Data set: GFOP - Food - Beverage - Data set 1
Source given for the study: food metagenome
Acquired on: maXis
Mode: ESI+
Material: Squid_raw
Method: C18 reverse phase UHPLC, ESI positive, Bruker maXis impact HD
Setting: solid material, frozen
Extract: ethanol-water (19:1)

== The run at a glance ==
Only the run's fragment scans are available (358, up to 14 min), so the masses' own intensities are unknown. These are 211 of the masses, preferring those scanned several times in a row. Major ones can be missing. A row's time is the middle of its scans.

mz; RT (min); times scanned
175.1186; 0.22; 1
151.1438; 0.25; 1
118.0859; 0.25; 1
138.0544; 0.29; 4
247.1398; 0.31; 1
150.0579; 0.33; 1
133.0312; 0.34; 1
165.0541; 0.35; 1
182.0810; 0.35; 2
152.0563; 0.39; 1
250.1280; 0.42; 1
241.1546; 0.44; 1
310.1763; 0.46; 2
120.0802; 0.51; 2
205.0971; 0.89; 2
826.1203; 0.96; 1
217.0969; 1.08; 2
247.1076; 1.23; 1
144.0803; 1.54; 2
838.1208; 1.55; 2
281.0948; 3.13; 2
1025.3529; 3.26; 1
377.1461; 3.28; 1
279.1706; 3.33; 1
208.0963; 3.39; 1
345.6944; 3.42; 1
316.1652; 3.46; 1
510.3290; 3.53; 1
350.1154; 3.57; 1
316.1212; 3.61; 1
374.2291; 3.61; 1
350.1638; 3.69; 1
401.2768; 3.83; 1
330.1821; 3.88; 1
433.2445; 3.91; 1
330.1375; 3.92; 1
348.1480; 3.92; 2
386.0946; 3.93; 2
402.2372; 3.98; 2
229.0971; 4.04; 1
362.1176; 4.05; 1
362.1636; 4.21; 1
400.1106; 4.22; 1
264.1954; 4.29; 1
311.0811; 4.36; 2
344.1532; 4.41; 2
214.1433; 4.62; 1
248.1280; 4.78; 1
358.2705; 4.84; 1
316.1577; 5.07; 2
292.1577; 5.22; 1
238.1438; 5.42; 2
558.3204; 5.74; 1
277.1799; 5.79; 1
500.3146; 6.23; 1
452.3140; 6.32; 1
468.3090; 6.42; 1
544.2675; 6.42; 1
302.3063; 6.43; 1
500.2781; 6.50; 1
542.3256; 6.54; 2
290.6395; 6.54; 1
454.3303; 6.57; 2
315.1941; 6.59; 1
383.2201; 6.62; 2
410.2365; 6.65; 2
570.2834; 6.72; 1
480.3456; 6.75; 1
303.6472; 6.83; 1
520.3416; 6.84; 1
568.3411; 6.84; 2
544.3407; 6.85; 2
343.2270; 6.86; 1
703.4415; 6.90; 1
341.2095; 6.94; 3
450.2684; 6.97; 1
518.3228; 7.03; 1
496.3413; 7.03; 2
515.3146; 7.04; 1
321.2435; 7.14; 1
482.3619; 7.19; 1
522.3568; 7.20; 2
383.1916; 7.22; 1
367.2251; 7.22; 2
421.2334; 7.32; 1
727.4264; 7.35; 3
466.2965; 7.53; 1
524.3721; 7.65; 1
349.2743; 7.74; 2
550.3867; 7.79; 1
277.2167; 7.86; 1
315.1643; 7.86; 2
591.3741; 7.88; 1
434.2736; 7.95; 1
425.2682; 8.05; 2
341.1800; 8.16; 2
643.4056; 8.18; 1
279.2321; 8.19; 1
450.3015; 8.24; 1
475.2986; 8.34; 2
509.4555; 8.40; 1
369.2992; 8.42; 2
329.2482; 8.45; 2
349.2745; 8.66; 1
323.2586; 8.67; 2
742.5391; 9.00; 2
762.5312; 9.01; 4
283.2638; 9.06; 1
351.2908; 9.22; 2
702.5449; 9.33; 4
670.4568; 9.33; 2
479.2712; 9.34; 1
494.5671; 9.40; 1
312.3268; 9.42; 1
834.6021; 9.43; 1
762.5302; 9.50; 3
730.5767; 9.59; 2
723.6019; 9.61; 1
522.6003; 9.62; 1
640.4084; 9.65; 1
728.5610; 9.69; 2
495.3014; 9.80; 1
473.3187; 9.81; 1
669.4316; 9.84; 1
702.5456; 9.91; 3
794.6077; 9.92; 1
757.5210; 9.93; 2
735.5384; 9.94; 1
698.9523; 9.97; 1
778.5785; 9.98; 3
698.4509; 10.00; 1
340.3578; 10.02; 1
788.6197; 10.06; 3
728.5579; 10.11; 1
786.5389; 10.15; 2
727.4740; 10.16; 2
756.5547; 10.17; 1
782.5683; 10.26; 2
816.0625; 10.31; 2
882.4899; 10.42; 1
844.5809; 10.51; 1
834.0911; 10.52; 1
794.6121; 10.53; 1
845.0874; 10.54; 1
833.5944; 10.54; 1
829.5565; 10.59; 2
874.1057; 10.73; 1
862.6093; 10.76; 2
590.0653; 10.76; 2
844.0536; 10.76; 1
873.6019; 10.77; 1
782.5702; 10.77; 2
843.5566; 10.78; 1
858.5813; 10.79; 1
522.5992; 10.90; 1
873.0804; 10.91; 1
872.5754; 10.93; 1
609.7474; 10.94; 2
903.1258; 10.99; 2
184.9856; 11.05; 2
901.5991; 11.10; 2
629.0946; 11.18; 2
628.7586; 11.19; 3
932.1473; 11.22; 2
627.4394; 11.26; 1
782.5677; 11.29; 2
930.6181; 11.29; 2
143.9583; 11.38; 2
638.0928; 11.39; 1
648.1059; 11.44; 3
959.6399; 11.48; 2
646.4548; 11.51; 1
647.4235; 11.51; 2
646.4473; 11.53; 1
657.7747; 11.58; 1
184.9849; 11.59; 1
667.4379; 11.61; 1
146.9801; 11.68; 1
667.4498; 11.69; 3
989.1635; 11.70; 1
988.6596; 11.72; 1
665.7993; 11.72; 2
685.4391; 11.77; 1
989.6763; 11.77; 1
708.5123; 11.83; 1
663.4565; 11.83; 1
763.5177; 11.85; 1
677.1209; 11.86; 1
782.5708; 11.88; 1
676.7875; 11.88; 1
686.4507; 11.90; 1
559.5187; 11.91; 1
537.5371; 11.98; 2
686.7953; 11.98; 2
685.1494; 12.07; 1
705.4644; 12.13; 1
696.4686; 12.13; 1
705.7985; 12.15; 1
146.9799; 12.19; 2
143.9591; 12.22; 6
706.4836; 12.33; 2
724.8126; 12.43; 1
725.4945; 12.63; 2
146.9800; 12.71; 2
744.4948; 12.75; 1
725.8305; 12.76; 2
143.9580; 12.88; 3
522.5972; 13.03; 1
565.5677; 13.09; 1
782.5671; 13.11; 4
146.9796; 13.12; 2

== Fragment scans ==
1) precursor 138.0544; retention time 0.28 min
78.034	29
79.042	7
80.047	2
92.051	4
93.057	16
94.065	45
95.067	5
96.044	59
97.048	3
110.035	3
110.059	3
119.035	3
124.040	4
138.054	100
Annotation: [M+H]+ of C7H7NO2. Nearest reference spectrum Homarine, C[n+]1ccccc1C(=O)[O-]; the fit is partial, so an isomer is as likely.
Fragment ions:
  78.034: C5H4N+ (loss of C2H4O2)
  93.057: C6H7N+•
  94.065: C6H8N+ (loss of CO2)
  96.044: C5H6NO+ (loss of C2H2O)
  110.059: C6H8NO+ (loss of CO)
  138.054: precursor

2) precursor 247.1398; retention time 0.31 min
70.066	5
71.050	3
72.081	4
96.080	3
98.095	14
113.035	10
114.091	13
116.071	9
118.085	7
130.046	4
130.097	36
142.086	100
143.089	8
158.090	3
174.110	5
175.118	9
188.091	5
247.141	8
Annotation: Tentative: Octopine (C9H18N4O4, [M+H]+), CC(NC(CCCN=C(N)N)C(=O)O)C(=O)O, or a close isomer.
Fragment ions:
  98.095: C6H12N+ (loss of C3H7N3O4)
  116.071: C5H10NO2+ (loss of C4H9N3O2)
  130.097: C5H12N3O+ (loss of C4H7NO3)
  142.086: C7H12NO2+ (loss of C2H7N3O2)
  175.118: C6H15N4O2+ (loss of C3H4O2)
  188.091: C8H14NO4+ (loss of CH5N3)
  247.141: precursor

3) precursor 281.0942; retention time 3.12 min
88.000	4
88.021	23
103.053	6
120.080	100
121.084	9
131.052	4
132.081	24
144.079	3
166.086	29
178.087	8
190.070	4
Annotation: [M+H]+ of C13H16N2O3S; probably 3-phenyl-2-(1,3-thiazolidine-4-carbonylamino)propanoic acid, O=C(O)C(Cc1ccccc1)NC(=O)C1CSCN1 or a near isomer. (p = 0.72). Likely class: Carboxylic acids and derivatives.
Fragment ions:
  88.021: C3H6NS+ (loss of C10H11NO3)
  120.080: C8H10N+ (loss of C5H7NO3S)
  131.052: C6H11OS+ (loss of C7H6N2O2)
  132.081: C9H10N+ (loss of C4H7NO3S)
  166.086: C9H12NO2+ (loss of C4H5NOS)
  178.087: C10H12NO2+ (loss of C3H5NOS)

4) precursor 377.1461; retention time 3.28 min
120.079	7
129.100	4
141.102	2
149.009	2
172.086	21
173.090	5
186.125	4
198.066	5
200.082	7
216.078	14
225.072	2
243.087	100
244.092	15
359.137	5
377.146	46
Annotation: Formula C17H20N4O6, ion [M+H]+. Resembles Riboflavin (Cc1cc2nc3c(O)nc(=O)nc-3n(CC(O)C(O)C(O)CO)c2cc1C) but not peak for peak; possibly an isomer.
Fragment ions:
  172.086: C10H10N3+
  198.066: C11H8N3O+ (loss of C6H13NO5)
  200.082: C11H10N3O+ (loss of C6H11NO5)
  377.146: precursor

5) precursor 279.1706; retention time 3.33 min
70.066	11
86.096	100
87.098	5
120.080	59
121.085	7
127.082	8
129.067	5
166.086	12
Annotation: H-Leu-Phe-OH, C15H22N2O3, [M+H]+, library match (level 2). SMILES CC(C)CC(N)C(=O)NC(Cc1ccccc1)C(=O)O A positional isomer or stereoisomer could give the same spectrum.
Fragment ions:
  70.066: C4H8N+
  86.096: C5H12N+ (loss of C10H11NO3)
  120.080: C8H10N+ (loss of C7H13NO3)
  166.086: C9H12NO2+ (loss of C6H11NO)

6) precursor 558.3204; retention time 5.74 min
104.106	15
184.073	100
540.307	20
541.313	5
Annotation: A weak lead: LPC 20:5;O, C28H48NO8P, [M+H]+. (p = 0.77).
Fragment ions:
  104.106: C5H14NO+
  184.073: C5H15NO4P+
  540.307: C28H47NO7P+ (loss of H2O)

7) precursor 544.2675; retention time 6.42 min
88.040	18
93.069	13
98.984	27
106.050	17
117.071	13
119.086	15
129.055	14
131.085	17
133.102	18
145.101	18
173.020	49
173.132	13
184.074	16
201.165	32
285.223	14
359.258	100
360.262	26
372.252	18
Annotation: A weak lead: LPS 20:5, C26H42NO9P, [M+H]+. (p = 0.68).
Fragment ions:
  88.040: C3H6NO2+
  93.069: C7H9+
  98.984: H4O4P+
  106.050: C3H8NO3+
  117.071: C9H9+
  119.086: C9H11+
  129.055: C6H9O3+
  131.085: C10H11+
  145.101: C11H13+
  173.020: C3H10O6P+
  173.132: C13H17+
  184.074: C5H15NO4P+
  201.165: C15H21+
  359.258: C23H35O3+ (loss of C3H8NO6P)

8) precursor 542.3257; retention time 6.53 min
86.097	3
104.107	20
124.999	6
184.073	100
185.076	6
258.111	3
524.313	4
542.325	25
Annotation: Lipid: LPC 20:5 (C28H48NO7P, [M+H]+).
Fragment ions:
  104.107: C5H14NO+
  124.999: C2H6O4P+
  184.073: C5H15NO4P+
  524.313: C28H47NO6P+ (loss of H2O)
  542.325: precursor

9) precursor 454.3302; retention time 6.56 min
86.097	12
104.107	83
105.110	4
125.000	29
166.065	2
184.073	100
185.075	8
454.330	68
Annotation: Likely the lipid LPC O-14:0 (C22H48NO6P, [M+H]+). (p = 0.80).
Fragment ions:
  86.097: C5H12N+
  104.107: C5H14NO+
  125.000: C2H6O4P+
  184.073: C5H15NO4P+
  454.330: precursor

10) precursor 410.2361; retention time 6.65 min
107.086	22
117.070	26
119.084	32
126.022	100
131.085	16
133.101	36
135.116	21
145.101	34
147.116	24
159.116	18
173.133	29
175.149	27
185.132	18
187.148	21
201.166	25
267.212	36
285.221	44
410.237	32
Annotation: Lipid FA 20:5 amide of taurine (C22H35NO4S, [M+H]+), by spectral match.
Fragment ions:
  107.086: C8H11+
  117.070: C9H9+
  126.022: C2H8NO3S+
  131.085: C10H11+
  133.101: C10H13+
  135.116: C10H15+
  145.101: C11H13+
  147.116: C11H15+
  159.116: C12H15+
  173.133: C13H17+
  185.132: C14H17+
  187.148: C14H19+
  201.166: C12H25S+
  267.212: C17H31S+ (loss of C5H5NO4)
  285.221: C20H29O+ (loss of C2H7NO3S)
  410.237: precursor

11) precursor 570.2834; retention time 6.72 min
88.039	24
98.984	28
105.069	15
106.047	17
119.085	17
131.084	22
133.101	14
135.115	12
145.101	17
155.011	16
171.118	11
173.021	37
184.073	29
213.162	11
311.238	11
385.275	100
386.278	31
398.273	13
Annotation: Likely the lipid LPS 22:6 (C28H44NO9P, [M+H]+). (p = 0.79).
Fragment ions:
  88.039: C3H6NO2+
  98.984: H4O4P+
  105.069: C8H9+
  119.085: C9H11+
  131.084: C10H11+
  133.101: C10H13+
  145.101: C11H13+
  173.021: C3H10O6P+
  184.073: C5H15NO4P+
  213.162: C16H21+
  311.238: C22H31O+
  385.275: C25H37O3+ (loss of C3H8NO6P)

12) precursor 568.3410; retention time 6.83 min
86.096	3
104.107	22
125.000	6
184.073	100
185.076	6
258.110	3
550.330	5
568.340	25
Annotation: lysophosphatidylcholine; LPC 22:6; C30H50NO7P; [M+H]+.
Fragment ions:
  104.107: C5H14NO+
  125.000: C2H6O4P+
  184.073: C5H15NO4P+
  550.330: C30H49NO6P+ (loss of H2O)
  568.340: precursor

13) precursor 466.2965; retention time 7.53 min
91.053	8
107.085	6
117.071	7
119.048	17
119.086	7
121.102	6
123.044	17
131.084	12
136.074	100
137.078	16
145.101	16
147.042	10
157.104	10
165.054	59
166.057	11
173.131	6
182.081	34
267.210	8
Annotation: Lipid FA 20:5 amide of tyrosine (C29H39NO4, [M+H]+), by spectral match.
Fragment ions:
  91.053: C7H7+
  107.085: C8H11+
  117.071: C9H9+
  119.048: C8H7O+
  119.086: C9H11+
  123.044: C7H7O2+
  136.074: C8H10NO+
  145.101: C11H13+
  165.054: C9H9O3+
  173.131: C13H17+
  182.081: C9H12NO3+
  267.210: C20H27+ (loss of C9H13NO4)

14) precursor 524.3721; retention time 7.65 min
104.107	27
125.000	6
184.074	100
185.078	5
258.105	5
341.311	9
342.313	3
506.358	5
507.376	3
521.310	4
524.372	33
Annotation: lysophosphatidylcholine; LPC 18:0; C26H54NO7P; [M+H]+.
Fragment ions:
  104.107: C5H14NO+
  125.000: C2H6O4P+
  184.074: C5H15NO4P+
  506.358: C26H53NO6P+ (loss of H2O)
  524.372: precursor

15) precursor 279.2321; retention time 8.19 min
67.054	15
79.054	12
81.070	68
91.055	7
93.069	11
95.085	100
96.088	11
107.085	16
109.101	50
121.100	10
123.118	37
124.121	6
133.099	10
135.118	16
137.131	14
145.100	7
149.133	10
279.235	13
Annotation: Likely the lipid FA 18:3 (C18H30O2, [M+H]+). (p = 0.80).
Fragment ions:
  67.054: C5H7+
  79.054: C6H7+
  81.070: C6H9+ (loss of C12H22O2)
  91.055: C7H7+ (loss of C11H24O2)
  93.069: C7H9+ (loss of C11H22O2)
  95.085: C7H11+ (loss of C11H20O2)
  107.085: C8H11+ (loss of C10H20O2)
  109.101: C8H13+ (loss of C10H18O2)
  137.131: C10H17+ (loss of C8H14O2)
  145.100: C11H13+

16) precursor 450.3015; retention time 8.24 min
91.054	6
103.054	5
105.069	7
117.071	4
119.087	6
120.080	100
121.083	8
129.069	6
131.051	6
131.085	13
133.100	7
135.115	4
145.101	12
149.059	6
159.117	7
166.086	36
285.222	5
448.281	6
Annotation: Lipid FA 20:5 amide of phenylalanine (C29H39NO3, [M+H]+), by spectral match.
Fragment ions:
  91.054: C7H7+
  103.054: C8H7+
  105.069: C8H9+
  120.080: C8H10N+
  129.069: C10H9+
  131.085: C10H11+
  133.100: C10H13+
  145.101: C11H13+
  149.059: C9H9O2+
  159.117: C12H15+
  166.086: C9H12NO2+
  285.222: C20H29O+ (loss of C9H11NO2)

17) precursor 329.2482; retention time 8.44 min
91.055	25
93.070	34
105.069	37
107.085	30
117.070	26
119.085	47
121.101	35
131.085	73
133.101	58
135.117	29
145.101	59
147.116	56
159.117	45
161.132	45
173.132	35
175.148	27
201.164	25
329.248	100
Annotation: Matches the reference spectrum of FA 22:6: C22H32O2, ion [M+H]+. Double-bond position and branching are not determined.
Fragment ions:
  91.055: C7H7+
  93.070: C7H9+
  105.069: C8H9+
  107.085: C8H11+
  117.070: C9H9+
  119.085: C9H11+
  121.101: C9H13+
  131.085: C10H11+ (loss of C12H22O2)
  133.101: C10H13+ (loss of C12H20O2)
  135.117: C10H15+ (loss of C12H18O2)
  145.101: C11H13+ (loss of C11H20O2)
  147.116: C11H15+ (loss of C11H18O2)
  159.117: C12H15+ (loss of C10H18O2)
  161.132: C12H17+ (loss of C10H16O2)
  173.132: C13H17+ (loss of C9H16O2)
  175.148: C13H19+ (loss of C9H14O2)
  201.164: C15H21+ (loss of C7H12O2)
  329.248: precursor

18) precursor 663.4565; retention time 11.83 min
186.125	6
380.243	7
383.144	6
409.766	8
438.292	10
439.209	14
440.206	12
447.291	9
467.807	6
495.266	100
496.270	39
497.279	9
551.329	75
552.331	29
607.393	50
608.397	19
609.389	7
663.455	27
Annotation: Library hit: Tris(2,4-di-tert-butylphenyl)phosphate; C42H63O4P; [M+H]+; CC(C)(C)c1ccc(OP(=O)(Oc2ccc(C(C)(C)C)cc2C(C)(C)C)Oc2ccc(C(C)(C)C)cc2C(C)(C)C)c(C(C)(C)C)c1.
Fragment ions:
  495.266: C30H40O4P+ (loss of C12H24)
  497.279: C30H42O4P+ (loss of C12H22)
  551.329: C34H48O4P+ (loss of C8H16)
  607.393: C38H56O4P+ (loss of C4H8)
  663.455: precursor

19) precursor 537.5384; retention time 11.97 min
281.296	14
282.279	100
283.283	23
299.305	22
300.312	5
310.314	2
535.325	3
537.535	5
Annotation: [M+H]+ of C34H68N2O2; a weak lead is N-[2-(hexadecanoylamino)ethyl]hexadecanamide, CCCCCCCCCCCCCCCC(=O)NCCNC(=O)CCCCCCCCCCCCCCC or something close to it. (p = 0.68).
Fragment ions:
  281.296: C18H37N2+
  282.279: C18H36NO+
  299.305: C18H39N2O+
  537.535: precursor

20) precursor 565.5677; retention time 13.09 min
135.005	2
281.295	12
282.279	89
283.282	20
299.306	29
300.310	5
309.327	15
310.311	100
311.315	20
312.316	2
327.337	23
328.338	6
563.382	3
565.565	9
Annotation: [M+H]+ of C36H72N2O2; a weak lead is N-[2-(hexadecanoylamino)ethyl]octadecanamide, CCCCCCCCCCCCCCCCCC(=O)NCCNC(=O)CCCCCCCCCCCCCCC or something close to it. (p = 0.64). Likely class: Fatty Acyls.
Fragment ions:
  281.295: C18H37N2+
  282.279: C18H36NO+
  299.306: C18H39N2O+
  309.327: C20H41N2+
  310.311: C20H40NO+
  327.337: C20H43N2O+
  565.565: precursor

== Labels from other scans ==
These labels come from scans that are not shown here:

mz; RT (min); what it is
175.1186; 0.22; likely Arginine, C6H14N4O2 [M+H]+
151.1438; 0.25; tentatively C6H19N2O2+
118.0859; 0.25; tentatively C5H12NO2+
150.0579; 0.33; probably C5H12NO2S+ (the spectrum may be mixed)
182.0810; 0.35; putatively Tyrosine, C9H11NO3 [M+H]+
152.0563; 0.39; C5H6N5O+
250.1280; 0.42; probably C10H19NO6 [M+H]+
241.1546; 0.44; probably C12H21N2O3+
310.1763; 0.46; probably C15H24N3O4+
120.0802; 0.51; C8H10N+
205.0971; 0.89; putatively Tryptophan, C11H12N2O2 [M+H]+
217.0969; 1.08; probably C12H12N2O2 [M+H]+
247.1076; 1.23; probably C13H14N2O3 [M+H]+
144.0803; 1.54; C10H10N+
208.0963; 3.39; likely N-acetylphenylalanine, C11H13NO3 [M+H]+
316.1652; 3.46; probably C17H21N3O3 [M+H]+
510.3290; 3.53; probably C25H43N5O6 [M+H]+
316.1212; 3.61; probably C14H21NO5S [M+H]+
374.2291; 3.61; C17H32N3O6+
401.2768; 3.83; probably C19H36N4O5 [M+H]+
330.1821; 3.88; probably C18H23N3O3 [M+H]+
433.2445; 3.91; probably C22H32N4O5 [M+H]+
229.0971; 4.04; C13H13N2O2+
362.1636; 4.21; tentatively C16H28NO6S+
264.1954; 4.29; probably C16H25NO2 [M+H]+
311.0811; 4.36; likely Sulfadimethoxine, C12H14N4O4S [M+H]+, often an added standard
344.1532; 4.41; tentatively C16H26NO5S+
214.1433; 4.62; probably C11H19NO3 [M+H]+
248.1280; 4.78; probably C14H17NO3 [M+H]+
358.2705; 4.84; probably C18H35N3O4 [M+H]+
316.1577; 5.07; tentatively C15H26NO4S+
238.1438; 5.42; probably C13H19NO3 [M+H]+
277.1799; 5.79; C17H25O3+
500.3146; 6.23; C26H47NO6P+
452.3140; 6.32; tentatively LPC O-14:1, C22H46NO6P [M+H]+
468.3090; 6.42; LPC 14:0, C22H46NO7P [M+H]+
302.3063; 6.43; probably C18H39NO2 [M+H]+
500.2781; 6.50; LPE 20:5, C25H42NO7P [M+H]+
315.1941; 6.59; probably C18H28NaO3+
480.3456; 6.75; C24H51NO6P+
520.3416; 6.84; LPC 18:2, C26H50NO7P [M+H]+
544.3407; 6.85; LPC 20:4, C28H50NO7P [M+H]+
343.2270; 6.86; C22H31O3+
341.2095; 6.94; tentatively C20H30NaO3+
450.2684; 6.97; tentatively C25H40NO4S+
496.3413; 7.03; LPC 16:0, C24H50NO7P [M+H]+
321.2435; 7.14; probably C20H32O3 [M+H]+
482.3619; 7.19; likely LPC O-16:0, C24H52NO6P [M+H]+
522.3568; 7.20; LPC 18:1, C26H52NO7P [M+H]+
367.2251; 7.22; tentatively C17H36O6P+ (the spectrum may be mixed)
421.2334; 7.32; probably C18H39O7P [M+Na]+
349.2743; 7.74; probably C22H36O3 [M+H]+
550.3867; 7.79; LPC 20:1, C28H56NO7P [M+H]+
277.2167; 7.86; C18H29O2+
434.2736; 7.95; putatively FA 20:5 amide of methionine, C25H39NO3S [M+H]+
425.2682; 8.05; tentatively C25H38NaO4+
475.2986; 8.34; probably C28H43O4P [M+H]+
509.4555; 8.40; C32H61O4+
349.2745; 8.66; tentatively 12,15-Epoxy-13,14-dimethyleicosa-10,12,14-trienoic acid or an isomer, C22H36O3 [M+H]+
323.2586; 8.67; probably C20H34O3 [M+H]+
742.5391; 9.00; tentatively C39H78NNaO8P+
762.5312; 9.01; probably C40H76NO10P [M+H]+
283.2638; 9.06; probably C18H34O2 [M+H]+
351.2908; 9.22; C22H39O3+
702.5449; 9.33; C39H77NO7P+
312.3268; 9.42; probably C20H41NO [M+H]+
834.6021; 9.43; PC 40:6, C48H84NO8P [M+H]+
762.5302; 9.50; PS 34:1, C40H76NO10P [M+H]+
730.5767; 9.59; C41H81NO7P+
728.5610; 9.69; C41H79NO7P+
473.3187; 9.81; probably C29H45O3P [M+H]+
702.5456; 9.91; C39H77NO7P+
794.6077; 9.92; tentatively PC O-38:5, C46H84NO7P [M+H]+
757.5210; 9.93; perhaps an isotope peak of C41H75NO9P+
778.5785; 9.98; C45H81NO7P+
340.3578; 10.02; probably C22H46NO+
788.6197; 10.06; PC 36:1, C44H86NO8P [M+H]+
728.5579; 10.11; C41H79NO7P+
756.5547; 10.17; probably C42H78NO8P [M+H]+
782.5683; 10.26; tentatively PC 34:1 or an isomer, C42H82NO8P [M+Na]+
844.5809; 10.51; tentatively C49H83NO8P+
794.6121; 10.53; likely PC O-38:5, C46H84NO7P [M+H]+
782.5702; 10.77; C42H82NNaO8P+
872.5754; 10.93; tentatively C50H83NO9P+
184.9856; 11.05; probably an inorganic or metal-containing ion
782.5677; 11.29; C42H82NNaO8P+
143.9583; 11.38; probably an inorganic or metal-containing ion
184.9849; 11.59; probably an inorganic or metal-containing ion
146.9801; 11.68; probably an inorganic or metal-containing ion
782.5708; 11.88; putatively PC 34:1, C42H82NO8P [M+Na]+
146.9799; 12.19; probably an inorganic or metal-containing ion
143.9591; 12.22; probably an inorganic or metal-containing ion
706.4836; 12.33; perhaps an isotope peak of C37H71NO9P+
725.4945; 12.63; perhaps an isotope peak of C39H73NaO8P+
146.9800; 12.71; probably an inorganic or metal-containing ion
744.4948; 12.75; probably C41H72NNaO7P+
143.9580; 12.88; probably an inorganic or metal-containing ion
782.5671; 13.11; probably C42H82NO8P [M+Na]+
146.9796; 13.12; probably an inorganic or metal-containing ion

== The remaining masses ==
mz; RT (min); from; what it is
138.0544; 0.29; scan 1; tentatively Homarine or an isomer, C7H7NO2 [M+H]+
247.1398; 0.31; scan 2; tentatively Octopine or an isomer, C9H18N4O4 [M+H]+
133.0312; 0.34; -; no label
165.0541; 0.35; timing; probably [M+H-NH3]+ of the molecule that gives 182.0810 (putatively Tyrosine)
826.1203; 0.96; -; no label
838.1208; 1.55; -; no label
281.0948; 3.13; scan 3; likely 3-phenyl-2-(1,3-thiazolidine-4-carbonylamino)propanoic acid or an isomer, C13H16N2O3S [M+H]+
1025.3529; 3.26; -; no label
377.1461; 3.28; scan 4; tentatively Riboflavin or an isomer, C17H20N4O6 [M+H]+
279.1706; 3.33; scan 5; putatively H-Leu-Phe-OH or an isomer, C15H22N2O3 [M+H]+
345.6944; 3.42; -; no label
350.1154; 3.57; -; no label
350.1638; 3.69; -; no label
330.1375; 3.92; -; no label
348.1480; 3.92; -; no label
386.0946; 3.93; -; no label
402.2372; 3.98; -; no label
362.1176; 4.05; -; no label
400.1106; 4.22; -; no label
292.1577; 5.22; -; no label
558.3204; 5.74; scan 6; tentatively LPC 20:5;O, C28H48NO8P [M+H]+
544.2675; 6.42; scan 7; tentatively LPS 20:5, C26H42NO9P [M+H]+
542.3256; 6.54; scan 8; LPC 20:5, C28H48NO7P [M+H]+
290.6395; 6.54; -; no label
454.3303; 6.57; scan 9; likely LPC O-14:0, C22H48NO6P [M+H]+
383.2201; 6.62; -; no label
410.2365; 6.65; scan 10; putatively FA 20:5 amide of taurine, C22H35NO4S [M+H]+
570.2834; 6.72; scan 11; likely LPS 22:6, C28H44NO9P [M+H]+
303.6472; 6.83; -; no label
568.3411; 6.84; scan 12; LPC 22:6, C30H50NO7P [M+H]+
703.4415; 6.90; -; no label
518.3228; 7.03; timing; probably [M+Na]+ of the molecule that gives 496.3413 (LPC 16:0)
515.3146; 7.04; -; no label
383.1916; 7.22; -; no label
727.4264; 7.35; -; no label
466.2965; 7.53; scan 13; putatively FA 20:5 amide of tyrosine, C29H39NO4 [M+H]+
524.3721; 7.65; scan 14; LPC 18:0, C26H54NO7P [M+H]+
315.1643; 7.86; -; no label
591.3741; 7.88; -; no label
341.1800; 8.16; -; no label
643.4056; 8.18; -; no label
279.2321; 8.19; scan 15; likely FA 18:3, C18H30O2 [M+H]+
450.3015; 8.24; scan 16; putatively FA 20:5 amide of phenylalanine, C29H39NO3 [M+H]+
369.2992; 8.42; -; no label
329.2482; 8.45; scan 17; putatively FA 22:6, C22H32O2 [M+H]+
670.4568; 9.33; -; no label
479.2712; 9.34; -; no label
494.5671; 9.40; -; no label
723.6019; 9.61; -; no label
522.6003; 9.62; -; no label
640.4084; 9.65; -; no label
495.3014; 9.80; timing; probably [M+Na]+ of the molecule that gives 473.3187 (C29H45O3P)
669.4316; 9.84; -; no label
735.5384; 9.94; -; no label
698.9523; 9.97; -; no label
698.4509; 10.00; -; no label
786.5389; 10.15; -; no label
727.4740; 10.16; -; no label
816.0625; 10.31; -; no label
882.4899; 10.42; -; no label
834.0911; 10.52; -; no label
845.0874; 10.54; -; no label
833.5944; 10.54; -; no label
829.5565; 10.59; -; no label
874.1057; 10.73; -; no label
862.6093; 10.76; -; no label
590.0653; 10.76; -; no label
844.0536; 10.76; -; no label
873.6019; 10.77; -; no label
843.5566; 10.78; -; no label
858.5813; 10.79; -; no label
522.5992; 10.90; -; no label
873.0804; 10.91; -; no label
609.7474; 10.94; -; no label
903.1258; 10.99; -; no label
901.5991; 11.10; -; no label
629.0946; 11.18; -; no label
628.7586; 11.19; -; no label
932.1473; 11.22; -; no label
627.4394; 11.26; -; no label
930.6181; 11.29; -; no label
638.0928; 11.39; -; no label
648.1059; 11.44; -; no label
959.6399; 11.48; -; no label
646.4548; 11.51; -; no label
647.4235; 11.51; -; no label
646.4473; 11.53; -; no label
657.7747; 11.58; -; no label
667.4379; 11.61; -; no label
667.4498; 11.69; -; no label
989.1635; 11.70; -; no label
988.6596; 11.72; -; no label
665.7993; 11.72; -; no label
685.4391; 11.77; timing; probably [M+Na]+ of the molecule that gives 663.4565 (putatively Tris(2,4-di-tert-butylphenyl)phosphate), usually a lab contaminant
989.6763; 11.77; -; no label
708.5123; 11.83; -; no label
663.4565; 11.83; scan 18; putatively Tris(2,4-di-tert-butylphenyl)phosphate, C42H63O4P [M+H]+, usually a lab contaminant
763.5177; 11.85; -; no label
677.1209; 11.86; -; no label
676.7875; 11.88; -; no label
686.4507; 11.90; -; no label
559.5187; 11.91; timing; probably [M+Na]+ of the molecule that gives 537.5371 (tentatively N-[2-(hexadecanoylamino)ethyl]hexadecanamide or an isomer), usually a lab contaminant
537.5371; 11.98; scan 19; tentatively N-[2-(hexadecanoylamino)ethyl]hexadecanamide or an isomer, C34H68N2O2 [M+H]+, usually a lab contaminant
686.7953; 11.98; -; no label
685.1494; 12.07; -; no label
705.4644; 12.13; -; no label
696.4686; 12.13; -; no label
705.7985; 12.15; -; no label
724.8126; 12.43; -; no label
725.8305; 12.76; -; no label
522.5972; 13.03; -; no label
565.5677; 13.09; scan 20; tentatively N-[2-(hexadecanoylamino)ethyl]octadecanamide or an isomer, C36H72N2O2 [M+H]+, usually a lab contaminant

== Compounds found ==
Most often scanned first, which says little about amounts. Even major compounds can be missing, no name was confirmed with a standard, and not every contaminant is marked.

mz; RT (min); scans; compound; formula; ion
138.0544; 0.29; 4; tentatively Homarine or an isomer; C7H7NO2; [M+H]+
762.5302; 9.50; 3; PS 34:1; C40H76NO10P; [M+H]+
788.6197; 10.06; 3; PC 36:1; C44H86NO8P; [M+H]+
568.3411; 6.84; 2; LPC 22:6; C30H50NO7P; [M+H]+
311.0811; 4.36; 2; likely Sulfadimethoxine, often an added standard; C12H14N4O4S; [M+H]+
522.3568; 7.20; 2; LPC 18:1; C26H52NO7P; [M+H]+
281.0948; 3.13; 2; likely 3-phenyl-2-(1,3-thiazolidine-4-carbonylamino)propanoic acid or an isomer; C13H16N2O3S; [M+H]+
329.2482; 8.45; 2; putatively FA 22:6; C22H32O2; [M+H]+
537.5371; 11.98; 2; tentatively N-[2-(hexadecanoylamino)ethyl]hexadecanamide or an isomer, usually a lab contaminant; C34H68N2O2; [M+H]+
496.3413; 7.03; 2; LPC 16:0; C24H50NO7P; [M+H]+
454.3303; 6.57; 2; likely LPC O-14:0; C22H48NO6P; [M+H]+
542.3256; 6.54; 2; LPC 20:5; C28H48NO7P; [M+H]+
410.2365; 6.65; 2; putatively FA 20:5 amide of taurine; C22H35NO4S; [M+H]+
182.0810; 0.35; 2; putatively Tyrosine; C9H11NO3; [M+H]+
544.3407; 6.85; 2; LPC 20:4; C28H50NO7P; [M+H]+
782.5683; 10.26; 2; tentatively PC 34:1 or an isomer; C42H82NO8P; [M+Na]+
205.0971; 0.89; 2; putatively Tryptophan; C11H12N2O2; [M+H]+
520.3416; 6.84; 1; LPC 18:2; C26H50NO7P; [M+H]+
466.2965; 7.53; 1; putatively FA 20:5 amide of tyrosine; C29H39NO4; [M+H]+
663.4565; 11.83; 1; putatively Tris(2,4-di-tert-butylphenyl)phosphate, usually a lab contaminant; C42H63O4P; [M+H]+
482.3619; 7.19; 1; likely LPC O-16:0; C24H52NO6P; [M+H]+
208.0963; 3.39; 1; likely N-acetylphenylalanine; C11H13NO3; [M+H]+
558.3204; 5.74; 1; tentatively LPC 20:5;O; C28H48NO8P; [M+H]+
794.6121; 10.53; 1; likely PC O-38:5; C46H84NO7P; [M+H]+
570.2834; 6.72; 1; likely LPS 22:6; C28H44NO9P; [M+H]+
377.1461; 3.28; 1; tentatively Riboflavin or an isomer; C17H20N4O6; [M+H]+
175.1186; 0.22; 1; likely Arginine; C6H14N4O2; [M+H]+
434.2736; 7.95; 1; putatively FA 20:5 amide of methionine; C25H39NO3S; [M+H]+
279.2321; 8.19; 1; likely FA 18:3; C18H30O2; [M+H]+
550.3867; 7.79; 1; LPC 20:1; C28H56NO7P; [M+H]+
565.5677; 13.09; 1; tentatively N-[2-(hexadecanoylamino)ethyl]octadecanamide or an isomer, usually a lab contaminant; C36H72N2O2; [M+H]+
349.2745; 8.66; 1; tentatively 12,15-Epoxy-13,14-dimethyleicosa-10,12,14-trienoic acid or an isomer; C22H36O3; [M+H]+
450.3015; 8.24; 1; putatively FA 20:5 amide of phenylalanine; C29H39NO3; [M+H]+
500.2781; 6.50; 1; LPE 20:5; C25H42NO7P; [M+H]+
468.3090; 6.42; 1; LPC 14:0; C22H46NO7P; [M+H]+
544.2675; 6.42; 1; tentatively LPS 20:5; C26H42NO9P; [M+H]+
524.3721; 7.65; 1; LPC 18:0; C26H54NO7P; [M+H]+
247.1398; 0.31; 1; tentatively Octopine or an isomer; C9H18N4O4; [M+H]+
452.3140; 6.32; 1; tentatively LPC O-14:1; C22H46NO6P; [M+H]+
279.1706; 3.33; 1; putatively H-Leu-Phe-OH or an isomer; C15H22N2O3; [M+H]+
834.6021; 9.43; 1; PC 40:6; C48H84NO8P; [M+H]+